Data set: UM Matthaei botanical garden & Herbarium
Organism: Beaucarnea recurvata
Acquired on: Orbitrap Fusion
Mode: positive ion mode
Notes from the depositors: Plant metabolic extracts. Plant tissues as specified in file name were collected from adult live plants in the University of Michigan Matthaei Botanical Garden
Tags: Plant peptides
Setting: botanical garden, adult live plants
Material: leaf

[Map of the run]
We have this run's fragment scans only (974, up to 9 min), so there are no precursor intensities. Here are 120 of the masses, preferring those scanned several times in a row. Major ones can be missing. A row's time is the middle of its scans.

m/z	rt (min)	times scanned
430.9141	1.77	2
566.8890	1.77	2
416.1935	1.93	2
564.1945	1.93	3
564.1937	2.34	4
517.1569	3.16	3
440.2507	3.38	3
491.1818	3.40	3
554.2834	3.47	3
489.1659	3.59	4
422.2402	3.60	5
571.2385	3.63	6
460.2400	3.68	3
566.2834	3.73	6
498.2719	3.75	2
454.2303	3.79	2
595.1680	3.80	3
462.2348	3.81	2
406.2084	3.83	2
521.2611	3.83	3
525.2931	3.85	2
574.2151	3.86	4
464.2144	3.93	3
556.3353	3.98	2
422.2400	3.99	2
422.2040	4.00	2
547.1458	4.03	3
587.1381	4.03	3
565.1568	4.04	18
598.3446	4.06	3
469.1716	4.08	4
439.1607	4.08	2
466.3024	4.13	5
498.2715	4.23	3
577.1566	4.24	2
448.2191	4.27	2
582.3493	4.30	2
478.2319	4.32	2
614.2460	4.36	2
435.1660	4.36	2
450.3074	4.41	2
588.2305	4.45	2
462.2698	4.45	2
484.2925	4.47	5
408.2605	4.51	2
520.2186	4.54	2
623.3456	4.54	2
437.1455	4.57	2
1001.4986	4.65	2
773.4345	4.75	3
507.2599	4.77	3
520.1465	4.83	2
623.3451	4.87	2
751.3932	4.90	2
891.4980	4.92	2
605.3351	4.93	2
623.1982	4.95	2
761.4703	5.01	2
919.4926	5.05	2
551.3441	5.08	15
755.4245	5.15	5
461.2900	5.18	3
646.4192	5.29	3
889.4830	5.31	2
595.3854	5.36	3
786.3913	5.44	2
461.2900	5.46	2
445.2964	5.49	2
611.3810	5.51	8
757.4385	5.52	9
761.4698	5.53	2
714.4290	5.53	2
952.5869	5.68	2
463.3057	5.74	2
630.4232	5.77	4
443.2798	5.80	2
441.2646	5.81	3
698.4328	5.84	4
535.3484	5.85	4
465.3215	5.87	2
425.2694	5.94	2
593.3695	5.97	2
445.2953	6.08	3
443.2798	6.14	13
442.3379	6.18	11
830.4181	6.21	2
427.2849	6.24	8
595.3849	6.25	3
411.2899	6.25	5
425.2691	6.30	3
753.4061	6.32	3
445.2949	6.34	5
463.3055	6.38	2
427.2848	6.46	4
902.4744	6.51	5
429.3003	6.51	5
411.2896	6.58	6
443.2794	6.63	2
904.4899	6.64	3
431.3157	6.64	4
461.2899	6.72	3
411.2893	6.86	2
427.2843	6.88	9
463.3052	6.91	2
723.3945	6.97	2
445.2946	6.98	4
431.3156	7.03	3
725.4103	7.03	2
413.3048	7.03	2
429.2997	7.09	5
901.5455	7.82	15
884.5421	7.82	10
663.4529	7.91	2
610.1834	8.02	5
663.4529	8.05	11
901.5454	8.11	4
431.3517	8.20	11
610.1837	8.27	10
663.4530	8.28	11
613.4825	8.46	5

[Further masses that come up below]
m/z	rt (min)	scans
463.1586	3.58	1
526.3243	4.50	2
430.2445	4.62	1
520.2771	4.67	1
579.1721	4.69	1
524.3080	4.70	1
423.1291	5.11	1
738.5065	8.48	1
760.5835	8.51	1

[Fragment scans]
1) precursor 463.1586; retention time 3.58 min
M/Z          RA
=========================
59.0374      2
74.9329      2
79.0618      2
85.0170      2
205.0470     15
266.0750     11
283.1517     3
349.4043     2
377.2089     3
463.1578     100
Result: Tentatively COc1cc(C(O)C(CO)Oc2c(OC)cc(C(O)C(O)CO)cc2OC)ccc1O (C21H28O10, [M+Na]+). This scan alone may not settle the call.
Fragment ions:
463.1578 = C21H28NaO10+ precursor
283.1517 = C13H24NaO5+
266.0750 = C11H15NaO6+•
205.0470 = C9H10NaO4+
Possible structures for C21H28O10 [M+Na]+ (probability):
COc1cc(C(O)C(CO)Oc2c(OC)cc(C(O)C(O)CO)cc2OC)ccc1O, p=0.53
other, p=0.47

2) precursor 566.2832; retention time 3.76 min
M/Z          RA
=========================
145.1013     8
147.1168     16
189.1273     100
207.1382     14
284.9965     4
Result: Ion C25H44NO13+, likely [M+NH4]+ of C25H40O13; structure open. This scan alone may not settle the call.
Fragment ions:
207.1382 = C13H19O2+
189.1273 = C13H17O+
147.1168 = C11H15+
145.1013 = C11H13+

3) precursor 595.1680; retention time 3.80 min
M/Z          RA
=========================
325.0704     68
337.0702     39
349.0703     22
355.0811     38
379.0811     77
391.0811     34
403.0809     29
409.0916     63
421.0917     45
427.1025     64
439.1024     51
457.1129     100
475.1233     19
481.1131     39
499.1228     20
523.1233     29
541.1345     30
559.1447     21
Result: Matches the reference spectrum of Vicenin 2. Formula C27H30O15, ion [M+H]+, structure O=c1cc(-c2ccc(O)cc2)oc2c(C3OC(CO)C(O)C(O)C3O)c(O)c(C3OC(CO)C(O)C(O)C3O)c(O)c12. (Phenylpropanoids and polyketides > Flavonoids).
Fragment ions:
559.1447 = C27H27O13+ loss of 2 H2O
541.1345 = C27H25O12+ loss of 3 H2O
523.1233 = C27H23O11+
499.1228 = C25H23O11+
481.1131 = C25H21O10+
457.1129 = C23H21O10+
427.1025 = C22H19O9+
355.0811 = C19H15O7+
337.0702 = C19H13O6+
325.0704 = C18H13O6+

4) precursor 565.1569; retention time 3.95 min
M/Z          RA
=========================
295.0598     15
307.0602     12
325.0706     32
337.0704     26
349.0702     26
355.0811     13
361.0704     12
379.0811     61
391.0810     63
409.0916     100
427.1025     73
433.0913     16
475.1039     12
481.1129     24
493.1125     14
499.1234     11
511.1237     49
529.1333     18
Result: [M+H]+, C26H28O14, O=c1cc(-c2ccc(O)cc2)oc2c(C3OC(CO)C(O)C(O)C3O)c(O)c(C3OCC(O)C(O)C3O)c(O)c12, Isoschaftoside [level 2] Could also be Schaftoside (O=c1cc(-c2ccc(O)cc2)oc2c(C3OCC(O)C(O)C3O)c(O)c(C3OC(CO)C(O)C(O)C3O)c(O)c12). (Phenylpropanoids and polyketides > Flavonoids).
Fragment ions:
529.1333 = C26H25O12+ loss of 2 H2O
511.1237 = C26H23O11+ loss of 3 H2O
499.1234 = C25H23O11+
493.1125 = C26H21O10+
481.1129 = C25H21O10+
475.1039 = C26H19O9+
433.0913 = C24H17O8+
427.1025 = C22H19O9+
355.0811 = C19H15O7+
337.0704 = C19H13O6+
325.0706 = C18H13O6+
307.0602 = C18H11O5+
295.0598 = C17H11O5+

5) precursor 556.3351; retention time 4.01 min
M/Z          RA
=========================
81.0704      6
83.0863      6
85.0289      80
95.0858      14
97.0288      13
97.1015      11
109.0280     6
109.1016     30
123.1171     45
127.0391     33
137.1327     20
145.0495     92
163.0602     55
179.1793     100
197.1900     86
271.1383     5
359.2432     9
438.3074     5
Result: [M+NH4]+ of C25H46O12; a weak lead is CC(CCC1C(C)CC(OC2OC(CO)C(O)C(O)C2O)CC1(C)C)OC1OC(CO)C(O)C(O)C1O or something close to it.
Fragment ions:
438.3074 = C21H44NO8+
359.2432 = C19H35O6+
271.1383 = C10H23O8+
197.1900 = C13H25O+
179.1793 = C13H23+
163.0602 = C6H11O5+
145.0495 = C6H9O4+
137.1327 = C10H17+
127.0391 = C6H7O3+
123.1171 = C9H15+
109.1016 = C8H13+
109.0280 = C6H5O2+
97.1015 = C7H13+
97.0288 = C5H5O2+
95.0858 = C7H11+
85.0289 = C4H5O2+
83.0863 = C6H11+
81.0704 = C6H9+

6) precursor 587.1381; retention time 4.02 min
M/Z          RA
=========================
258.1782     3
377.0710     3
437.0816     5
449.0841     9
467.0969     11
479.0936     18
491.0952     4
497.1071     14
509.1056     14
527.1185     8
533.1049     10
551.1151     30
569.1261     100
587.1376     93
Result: Appears at about the same time as scan 4, and together they fit one molecule, C26H28O14, as [M+H]+ there and [M+Na]+ here. Without that clue: Tentative: Schaftoside (C26H28O14, [M+Na]+), O=c1cc(-c2ccc(O)cc2)oc2c(C3OCC(O)C(O)C3O)c(O)c(C3OC(CO)C(O)C(O)C3O)c(O)c12, or a close isomer. Alternative with the same formula: Isoschaftoside (O=c1cc(-c2ccc(O)cc2)oc2c(C3OC(CO)C(O)C(O)C3O)c(O)c(C3OCC(O)C(O)C3O)c(O)c12). Belongs to Phenylpropanoids and polyketides / Flavonoids.
Fragment ions:
587.1376 = C26H28NaO14+ precursor
569.1261 = C26H26NaO13+ loss of H2O
509.1056 = C24H22NaO11+ loss of C2H6O3
479.0936 = C23H20NaO10+
449.0841 = C22H18NaO9+

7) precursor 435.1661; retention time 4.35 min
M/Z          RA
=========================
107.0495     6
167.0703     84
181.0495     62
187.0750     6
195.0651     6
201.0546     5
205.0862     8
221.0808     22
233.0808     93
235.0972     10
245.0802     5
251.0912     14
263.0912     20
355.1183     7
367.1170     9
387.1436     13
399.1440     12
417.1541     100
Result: [M+H]+ of C22H26O9; a weak lead is Ciwujiatone, COc1cc(C(=O)C2COC(c3cc(OC)c(O)c(OC)c3)C2CO)cc(OC)c1O or something close to it. Likely class: Furanoid lignans.
Fragment ions:
417.1541 = C22H25O8+ loss of H2O
399.1440 = C22H23O7+ loss of 2 H2O
387.1436 = C21H23O7+ loss of CH4O2
367.1170 = C21H19O6+
355.1183 = C20H19O6+
263.0912 = C14H15O5+
251.0912 = C13H15O5+
245.0802 = C14H13O4+
235.0972 = C13H15O4+
233.0808 = C13H13O4+
221.0808 = C12H13O4+
205.0862 = C12H13O3+
201.0546 = C12H9O3+
195.0651 = C10H11O4+
187.0750 = C12H11O2+
181.0495 = C9H9O4+
167.0703 = C9H11O3+
107.0495 = C7H7O+
Possible structures for C22H26O9 [M+H]+ (probability):
Ciwujiatone, COc1cc(C(=O)C2COC(c3cc(OC)c(O)c(OC)c3)C2CO)cc(OC)c1O, p=0.38
COc1cc(C2OCC3C2COC3(O)c2cc(OC)c(O)c(OC)c2)cc(OC)c1O (in silico), p=0.03
other, p=0.59

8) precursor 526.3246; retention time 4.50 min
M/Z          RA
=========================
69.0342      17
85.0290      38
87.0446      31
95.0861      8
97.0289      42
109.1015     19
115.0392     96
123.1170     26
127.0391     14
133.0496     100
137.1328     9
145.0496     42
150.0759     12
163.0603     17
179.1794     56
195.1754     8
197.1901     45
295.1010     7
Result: [M+NH4]+ of C24H44O11; a weak lead is CC(O)CCC1C(C)CC(OC2OC(COC3OCC(O)(CO)C3O)C(O)C(O)C2O)CC1(C)C or something close to it.
Fragment ions:
197.1901 = C13H25O+
195.1754 = C13H23O+
179.1794 = C13H23+
163.0603 = C6H11O5+
150.0759 = C5H12NO4+
145.0496 = C6H9O4+
137.1328 = C10H17+
133.0496 = C5H9O4+
127.0391 = C6H7O3+
123.1170 = C9H15+
115.0392 = C5H7O3+
109.1015 = C8H13+
97.0289 = C5H5O2+
95.0861 = C7H11+
87.0446 = C4H7O2+
85.0290 = C4H5O2+
69.0342 = C4H5O+

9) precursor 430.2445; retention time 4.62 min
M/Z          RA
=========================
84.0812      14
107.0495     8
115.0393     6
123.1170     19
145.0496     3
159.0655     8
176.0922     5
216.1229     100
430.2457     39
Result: Likely COC(=O)CCC(=O)OCCN1C(C)(C)CC(OC(=O)CCC(=O)OC)CC1(C)C (C21H35NO8, [M+H]+). Likely class: Carboxylic acids and derivatives.
Fragment ions:
430.2457 = C21H36NO8+ precursor
216.1229 = C10H18NO4+
176.0922 = C7H14NO4+
159.0655 = C7H11O4+ (*CCOC(=O)CCC(=O)OC)
123.1170 = C9H15+
115.0393 = C5H7O3+ (*C(=O)CCC(=O)OC)
107.0495 = C7H7O+
84.0812 = C5H10N+ tetrahydropyridinium (piperidine type)
Possible structures for C21H35NO8 [M+H]+ (probability):
COC(=O)CCC(=O)OCCN1C(C)(C)CC(OC(=O)CCC(=O)OC)CC1(C)C, p=0.76
other, p=0.24

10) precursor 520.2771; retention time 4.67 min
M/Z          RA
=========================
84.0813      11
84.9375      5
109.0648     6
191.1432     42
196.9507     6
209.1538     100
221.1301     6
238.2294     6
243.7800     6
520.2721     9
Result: [M+NH4]+ of C24H38O11; a weak lead is CC1=C(C=CC(C)OC2OC(CO)C(O)C(O)C2OC2OCC(O)(CO)C2O)C(C)(C)CC(=O)C1 or something close to it.
Fragment ions:
520.2721 = C24H42NO11+ precursor
209.1538 = C13H21O2+
191.1432 = C13H19O+
109.0648 = C7H9O+
Possible structures for C24H38O11 [M+NH4]+ (probability):
CC1=C(C=CC(C)OC2OC(CO)C(O)C(O)C2OC2OCC(O)(CO)C2O)C(C)(C)CC(=O)C1, p=0.13
CC(=O)C=CC1=C(C)CC(OC2OC(COC3OCC(O)(CO)C3O)C(O)C(O)C2O)CC1(C)C, p=0.12
Eriojaposide A, CC1=CC(=O)CC(C)(C)C1C=CC(C)OC1OC(COC2OCC(O)C(O)C2O)C(O)C(O)C1O, p=0.03
other, p=0.72

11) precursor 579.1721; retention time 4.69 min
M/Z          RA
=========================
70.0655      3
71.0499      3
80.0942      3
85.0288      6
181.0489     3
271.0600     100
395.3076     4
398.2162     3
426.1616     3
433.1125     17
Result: [M+H]+ of C27H30O14; a weak lead is Rhoifolin, CC1OC(OC2C(Oc3cc(O)c4c(=O)cc(-c5ccc(O)cc5)oc4c3)OC(CO)C(O)C2O)C(O)C(O)C1O or something close to it. Likely class: Flavonoids.
Fragment ions:
433.1125 = C21H21O10+
271.0600 = C15H11O5+
85.0288 = C4H5O2+

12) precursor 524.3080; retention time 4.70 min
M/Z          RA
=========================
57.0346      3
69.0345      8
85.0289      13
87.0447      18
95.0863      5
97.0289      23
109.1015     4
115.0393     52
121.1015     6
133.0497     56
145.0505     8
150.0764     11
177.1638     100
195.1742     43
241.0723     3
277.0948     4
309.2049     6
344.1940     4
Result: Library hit: CC(O)C=CC1C(C)CC(OC2OC(COC3OCC(O)(CO)C3O)C(O)C(O)C2O)CC1(C)C; C24H42O11; [M+NH4]+. Regioisomers cannot be ruled out by MS2. Class: Prenol lipids.
Fragment ions:
195.1742 = C13H23O+
177.1638 = C13H21+
150.0764 = C5H12NO4+
145.0505 = C6H9O4+
133.0497 = C5H9O4+
121.1015 = C9H13+
115.0393 = C5H7O3+
97.0289 = C5H5O2+
87.0447 = C4H7O2+
85.0289 = C4H5O2+

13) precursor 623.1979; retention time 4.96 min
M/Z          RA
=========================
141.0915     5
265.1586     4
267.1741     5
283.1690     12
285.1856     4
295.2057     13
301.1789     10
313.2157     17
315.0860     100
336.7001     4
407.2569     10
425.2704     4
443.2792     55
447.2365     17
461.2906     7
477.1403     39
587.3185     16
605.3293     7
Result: Likely Pectolinarin, COc1ccc(-c2cc(=O)c3c(O)c(OC)c(OC4OC(COC5OC(C)C(O)C(O)C5O)C(O)C(O)C4O)cc3o2)cc1 or a close isomer (C29H34O15, [M+H]+).
Fragment ions:
477.1403 = C23H25O11+
315.0860 = C17H15O6+
313.2157 = C21H29O2+
301.1789 = C19H25O3+
295.2057 = C21H27O+
285.1856 = C19H25O2+
283.1690 = C19H23O2+
267.1741 = C19H23O+
265.1586 = C19H21O+
141.0915 = C8H13O2+

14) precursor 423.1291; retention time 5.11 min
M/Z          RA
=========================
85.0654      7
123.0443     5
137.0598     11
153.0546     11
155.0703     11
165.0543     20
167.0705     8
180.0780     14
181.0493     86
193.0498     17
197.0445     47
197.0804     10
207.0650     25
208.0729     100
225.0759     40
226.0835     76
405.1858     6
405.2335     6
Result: [M+H]+ of C20H22O10; a weak lead is COc1cc(C(=O)C(CO)Oc2c(OC)cc(C(=O)O)cc2OC)cc(OC)c1O or something close to it.
Fragment ions:
226.0835 = C11H14O5+•
225.0759 = C11H13O5+
208.0729 = C11H12O4+•
207.0650 = C11H11O4+
197.0804 = C10H13O4+
197.0445 = C9H9O5+
193.0498 = C10H9O4+
181.0493 = C9H9O4+
180.0780 = C10H12O3+•
167.0705 = C9H11O3+
165.0543 = C9H9O3+
155.0703 = C8H11O3+
153.0546 = C8H9O3+
137.0598 = C8H9O2+
123.0443 = C7H7O2+
85.0654 = C5H9O+
Possible structures for C20H22O10 [M+H]+ (probability):
COc1cc(C(=O)C(CO)Oc2c(OC)cc(C(=O)O)cc2OC)cc(OC)c1O, p=0.46
other, p=0.54

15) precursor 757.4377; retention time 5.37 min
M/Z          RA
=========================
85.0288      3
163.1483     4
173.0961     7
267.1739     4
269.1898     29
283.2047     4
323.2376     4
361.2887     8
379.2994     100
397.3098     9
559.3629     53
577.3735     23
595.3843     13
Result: Ion C39H65O14+, likely [M+H]+ of C39H64O14; structure open. Likely class: Steroids and steroid derivatives.
Fragment ions:
595.3843 = C33H55O9+
577.3735 = C33H53O8+
559.3629 = C33H51O7+
397.3098 = C27H41O2+
379.2994 = C27H39O+
361.2887 = C27H37+
323.2376 = C23H31O+
269.1898 = C19H25O+
173.0961 = C12H13O+

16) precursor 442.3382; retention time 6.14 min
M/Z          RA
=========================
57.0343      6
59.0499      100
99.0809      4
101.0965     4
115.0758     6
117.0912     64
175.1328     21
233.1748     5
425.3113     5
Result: Likely PPG (7), CC(O)COC(C)COC(C)COC(C)COC(C)COC(C)COC(C)CO (C21H44O8, [M+NH4]+). Likely class: Organooxygen compounds.
Fragment ions:
425.3113 = C21H45O8+ loss of NH3
233.1748 = C12H25O4+
175.1328 = C9H19O3+
117.0912 = C6H13O2+
115.0758 = C6H11O2+
59.0499 = C3H7O+
57.0343 = C3H5O+
Possible structures for C21H44O8 [M+NH4]+ (probability):
PPG (7), CC(O)COC(C)COC(C)COC(C)COC(C)COC(C)COC(C)CO, p=0.86
CC(O)COCC(C)OCC(C)OCC(C)OCC(C)OCC(C)OCC(C)O, p=0.03
other, p=0.11

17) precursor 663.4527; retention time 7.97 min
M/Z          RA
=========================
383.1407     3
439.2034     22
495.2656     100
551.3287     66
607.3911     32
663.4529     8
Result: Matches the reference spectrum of Tris(2,4-di-tert-butylphenyl)phosphate. Formula C42H63O4P, ion [M+H]+, structure CC(C)(C)c1ccc(OP(=O)(Oc2ccc(C(C)(C)C)cc2C(C)(C)C)Oc2ccc(C(C)(C)C)cc2C(C)(C)C)c(C(C)(C)C)c1. Compound class: Organic phosphoric acids and derivatives.
Fragment ions:
663.4529 = C42H64O4P+ precursor
607.3911 = C38H56O4P+ loss of C4H8
551.3287 = C34H48O4P+
495.2656 = C30H40O4P+
439.2034 = C26H32O4P+
383.1407 = C22H24O4P+

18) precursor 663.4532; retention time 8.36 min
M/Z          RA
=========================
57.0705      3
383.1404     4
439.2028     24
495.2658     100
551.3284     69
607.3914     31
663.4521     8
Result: C42H63O4P, seen as [M+H]+. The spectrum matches Tris(2,4-di-tert-butylphenyl)phosphate, CC(C)(C)c1ccc(OP(=O)(Oc2ccc(C(C)(C)C)cc2C(C)(C)C)Oc2ccc(C(C)(C)C)cc2C(C)(C)C)c(C(C)(C)C)c1 (MSI level 2). (Organic acids and derivatives > Organic phosphoric acids and derivatives).
Fragment ions:
663.4521 = C42H64O4P+ precursor
607.3914 = C38H56O4P+ loss of C4H8
551.3284 = C34H48O4P+
495.2658 = C30H40O4P+
439.2028 = C26H32O4P+
383.1404 = C22H24O4P+

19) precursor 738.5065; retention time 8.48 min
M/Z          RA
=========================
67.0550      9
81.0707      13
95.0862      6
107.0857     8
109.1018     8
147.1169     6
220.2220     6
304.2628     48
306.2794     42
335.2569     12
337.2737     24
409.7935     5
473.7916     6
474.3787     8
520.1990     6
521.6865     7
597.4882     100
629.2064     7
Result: [M+H]+ of PE 36:5, C41H72NO8P (rule-based lipid annotation).
Fragment ions:
597.4882 = C39H65O4+
337.2737 = C21H37O3+
335.2569 = C21H35O3+
306.2794 = C20H36NO+
304.2628 = C20H34NO+
147.1169 = C11H15+
109.1018 = C8H13+
107.0857 = C8H11+
95.0862 = C7H11+
81.0707 = C6H9+
67.0550 = C5H7+

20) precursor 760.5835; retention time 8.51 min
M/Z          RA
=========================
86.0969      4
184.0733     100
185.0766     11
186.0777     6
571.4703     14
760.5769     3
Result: phosphatidylcholine; PC 34:1; C42H82NO8P; [M+H]+.
Fragment ions:
760.5769 = C42H83NO8P+ precursor
184.0733 = C5H15NO4P+

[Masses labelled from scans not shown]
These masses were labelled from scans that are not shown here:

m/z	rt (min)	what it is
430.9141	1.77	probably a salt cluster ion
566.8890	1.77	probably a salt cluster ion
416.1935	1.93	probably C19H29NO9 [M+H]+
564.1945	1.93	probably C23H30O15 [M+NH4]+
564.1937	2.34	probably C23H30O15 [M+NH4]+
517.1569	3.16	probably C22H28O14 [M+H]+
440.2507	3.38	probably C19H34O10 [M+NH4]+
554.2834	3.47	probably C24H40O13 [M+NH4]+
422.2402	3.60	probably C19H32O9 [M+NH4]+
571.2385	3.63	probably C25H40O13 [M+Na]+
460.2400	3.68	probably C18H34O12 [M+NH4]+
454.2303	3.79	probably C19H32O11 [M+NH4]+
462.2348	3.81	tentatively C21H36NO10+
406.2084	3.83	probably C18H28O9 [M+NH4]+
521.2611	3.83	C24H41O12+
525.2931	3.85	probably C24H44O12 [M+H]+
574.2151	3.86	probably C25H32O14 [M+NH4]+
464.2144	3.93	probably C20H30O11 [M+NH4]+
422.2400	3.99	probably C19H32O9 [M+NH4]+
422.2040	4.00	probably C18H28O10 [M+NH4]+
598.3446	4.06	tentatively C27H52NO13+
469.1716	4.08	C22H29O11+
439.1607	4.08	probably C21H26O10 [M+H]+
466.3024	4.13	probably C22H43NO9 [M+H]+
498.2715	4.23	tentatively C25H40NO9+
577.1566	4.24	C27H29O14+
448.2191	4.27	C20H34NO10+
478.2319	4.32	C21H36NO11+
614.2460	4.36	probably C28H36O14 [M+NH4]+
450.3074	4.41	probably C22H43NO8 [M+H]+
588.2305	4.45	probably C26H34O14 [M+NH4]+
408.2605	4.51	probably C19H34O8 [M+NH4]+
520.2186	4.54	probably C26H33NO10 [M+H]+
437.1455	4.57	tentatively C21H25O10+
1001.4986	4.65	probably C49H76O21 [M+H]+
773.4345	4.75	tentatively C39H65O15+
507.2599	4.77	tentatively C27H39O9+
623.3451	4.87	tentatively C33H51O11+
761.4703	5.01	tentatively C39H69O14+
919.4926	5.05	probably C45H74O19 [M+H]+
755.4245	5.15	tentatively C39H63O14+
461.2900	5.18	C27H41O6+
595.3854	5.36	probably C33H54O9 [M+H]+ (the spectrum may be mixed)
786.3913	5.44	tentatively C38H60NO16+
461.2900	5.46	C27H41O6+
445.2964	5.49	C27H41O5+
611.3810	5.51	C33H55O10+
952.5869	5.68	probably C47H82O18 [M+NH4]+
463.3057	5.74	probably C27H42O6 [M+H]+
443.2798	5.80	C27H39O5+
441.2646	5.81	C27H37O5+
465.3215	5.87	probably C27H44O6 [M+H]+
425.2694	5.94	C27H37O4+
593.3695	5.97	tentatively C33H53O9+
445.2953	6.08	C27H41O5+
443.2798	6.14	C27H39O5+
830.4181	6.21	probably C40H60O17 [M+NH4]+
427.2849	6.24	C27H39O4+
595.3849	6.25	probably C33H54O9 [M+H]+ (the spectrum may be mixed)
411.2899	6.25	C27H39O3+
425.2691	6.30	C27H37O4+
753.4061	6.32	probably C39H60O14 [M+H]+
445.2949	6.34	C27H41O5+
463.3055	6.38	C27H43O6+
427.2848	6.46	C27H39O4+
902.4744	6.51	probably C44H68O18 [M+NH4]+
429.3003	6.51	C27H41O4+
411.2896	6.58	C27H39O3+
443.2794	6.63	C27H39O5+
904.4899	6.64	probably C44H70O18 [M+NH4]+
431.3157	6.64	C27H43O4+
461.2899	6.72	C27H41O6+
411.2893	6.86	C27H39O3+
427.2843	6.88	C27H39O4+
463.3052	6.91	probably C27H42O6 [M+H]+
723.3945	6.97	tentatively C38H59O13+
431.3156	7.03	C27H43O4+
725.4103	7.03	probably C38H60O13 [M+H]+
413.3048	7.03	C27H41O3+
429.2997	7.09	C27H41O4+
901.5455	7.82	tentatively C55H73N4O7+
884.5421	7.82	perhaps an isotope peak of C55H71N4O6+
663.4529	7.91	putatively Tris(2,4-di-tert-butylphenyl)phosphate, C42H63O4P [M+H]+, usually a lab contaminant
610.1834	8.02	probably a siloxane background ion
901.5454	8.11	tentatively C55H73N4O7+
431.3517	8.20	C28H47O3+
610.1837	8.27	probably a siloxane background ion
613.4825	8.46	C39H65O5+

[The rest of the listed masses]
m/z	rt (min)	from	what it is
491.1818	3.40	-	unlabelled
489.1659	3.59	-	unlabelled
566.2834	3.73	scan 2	probably C25H40O13 [M+NH4]+
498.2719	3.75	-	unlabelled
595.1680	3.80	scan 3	putatively Vicenin 2, C27H30O15 [M+H]+
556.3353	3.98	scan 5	tentatively CC(CCC1C(C)CC(OC2OC(CO)C(O)C(O)C2O)CC1(C)C)OC1OC(CO)C(O)C(O)C1O or an isomer, C25H46O12 [M+NH4]+
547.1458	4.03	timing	probably [M+H-H2O]+ of the molecule that gives 565.1568 (putatively Isoschaftoside or an isomer)
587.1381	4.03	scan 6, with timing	tentatively Schaftoside or an isomer, C26H28O14 [M+Na]+, though it may just be [M+Na]+ of the molecule that gives 565.1568 (putatively Isoschaftoside or an isomer)
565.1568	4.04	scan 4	putatively Isoschaftoside or an isomer, C26H28O14 [M+H]+
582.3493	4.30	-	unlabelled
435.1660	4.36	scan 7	tentatively Ciwujiatone or an isomer, C22H26O9 [M+H]+
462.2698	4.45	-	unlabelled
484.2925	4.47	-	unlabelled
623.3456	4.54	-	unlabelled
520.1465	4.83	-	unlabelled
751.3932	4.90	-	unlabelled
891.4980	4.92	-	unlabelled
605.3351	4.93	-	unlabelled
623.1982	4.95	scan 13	likely Pectolinarin or an isomer, C29H34O15 [M+H]+
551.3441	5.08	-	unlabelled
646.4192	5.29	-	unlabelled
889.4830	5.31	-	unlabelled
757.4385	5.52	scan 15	probably C39H64O14 [M+H]+
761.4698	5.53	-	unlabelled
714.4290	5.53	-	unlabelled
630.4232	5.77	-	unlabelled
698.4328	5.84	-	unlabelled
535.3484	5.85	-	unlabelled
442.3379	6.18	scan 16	likely PPG (7), C21H44O8 [M+NH4]+, usually a lab contaminant
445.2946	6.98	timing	probably [M+H-H2O]+ of the molecule that gives 463.3052 (C27H42O6)
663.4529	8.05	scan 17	putatively Tris(2,4-di-tert-butylphenyl)phosphate, C42H63O4P [M+H]+, usually a lab contaminant
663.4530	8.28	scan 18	putatively Tris(2,4-di-tert-butylphenyl)phosphate, C42H63O4P [M+H]+, usually a lab contaminant
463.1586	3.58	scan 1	tentatively COc1cc(C(O)C(CO)Oc2c(OC)cc(C(O)C(O)CO)cc2OC)ccc1O, C21H28O10 [M+Na]+
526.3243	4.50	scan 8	tentatively CC(O)CCC1C(C)CC(OC2OC(COC3OCC(O)(CO)C3O)C(O)C(O)C2O)CC1(C)C or an isomer, C24H44O11 [M+NH4]+
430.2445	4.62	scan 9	likely COC(=O)CCC(=O)OCCN1C(C)(C)CC(OC(=O)CCC(=O)OC)CC1(C)C, C21H35NO8 [M+H]+, usually a lab contaminant
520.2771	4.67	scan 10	tentatively CC1=C(C=CC(C)OC2OC(CO)C(O)C(O)C2OC2OCC(O)(CO)C2O)C(C)(C)CC(=O)C1 or an isomer, C24H38O11 [M+NH4]+
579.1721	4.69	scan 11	tentatively Rhoifolin or an isomer, C27H30O14 [M+H]+
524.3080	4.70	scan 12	putatively CC(O)C=CC1C(C)CC(OC2OC(COC3OCC(O)(CO)C3O)C(O)C(O)C2O)CC1(C)C or an isomer, C24H42O11 [M+NH4]+
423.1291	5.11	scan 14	tentatively COc1cc(C(=O)C(CO)Oc2c(OC)cc(C(=O)O)cc2OC)cc(OC)c1O or an isomer, C20H22O10 [M+H]+
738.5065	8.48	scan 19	PE 36:5, C41H72NO8P [M+H]+
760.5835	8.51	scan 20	PC 34:1, C42H82NO8P [M+H]+

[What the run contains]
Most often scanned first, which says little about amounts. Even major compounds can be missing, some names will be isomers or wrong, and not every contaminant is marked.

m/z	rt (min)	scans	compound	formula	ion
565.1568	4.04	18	putatively Isoschaftoside or an isomer	C26H28O14	[M+H]+
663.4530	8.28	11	putatively Tris(2,4-di-tert-butylphenyl)phosphate, usually a lab contaminant	C42H63O4P	[M+H]+
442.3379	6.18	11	likely PPG (7), usually a lab contaminant	C21H44O8	[M+NH4]+
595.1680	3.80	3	putatively Vicenin 2	C27H30O15	[M+H]+
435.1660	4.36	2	tentatively Ciwujiatone or an isomer	C22H26O9	[M+H]+
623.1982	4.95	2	likely Pectolinarin or an isomer	C29H34O15	[M+H]+
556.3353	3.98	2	tentatively CC(CCC1C(C)CC(OC2OC(CO)C(O)C(O)C2O)CC1(C)C)OC1OC(CO)C(O)C(O)C1O or an isomer	C25H46O12	[M+NH4]+
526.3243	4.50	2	tentatively CC(O)CCC1C(C)CC(OC2OC(COC3OCC(O)(CO)C3O)C(O)C(O)C2O)CC1(C)C or an isomer	C24H44O11	[M+NH4]+
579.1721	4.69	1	tentatively Rhoifolin or an isomer	C27H30O14	[M+H]+
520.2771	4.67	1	tentatively CC1=C(C=CC(C)OC2OC(CO)C(O)C(O)C2OC2OCC(O)(CO)C2O)C(C)(C)CC(=O)C1 or an isomer	C24H38O11	[M+NH4]+
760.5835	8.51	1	PC 34:1	C42H82NO8P	[M+H]+
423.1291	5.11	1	tentatively COc1cc(C(=O)C(CO)Oc2c(OC)cc(C(=O)O)cc2OC)cc(OC)c1O or an isomer	C20H22O10	[M+H]+
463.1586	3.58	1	tentatively COc1cc(C(O)C(CO)Oc2c(OC)cc(C(O)C(O)CO)cc2OC)ccc1O	C21H28O10	[M+Na]+
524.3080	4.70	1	putatively CC(O)C=CC1C(C)CC(OC2OC(COC3OCC(O)(CO)C3O)C(O)C(O)C2O)CC1(C)C or an isomer	C24H42O11	[M+NH4]+
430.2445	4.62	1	likely COC(=O)CCC(=O)OCCN1C(C)(C)CC(OC(=O)CCC(=O)OC)CC1(C)C, usually a lab contaminant	C21H35NO8	[M+H]+
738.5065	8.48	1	PE 36:5	C41H72NO8P	[M+H]+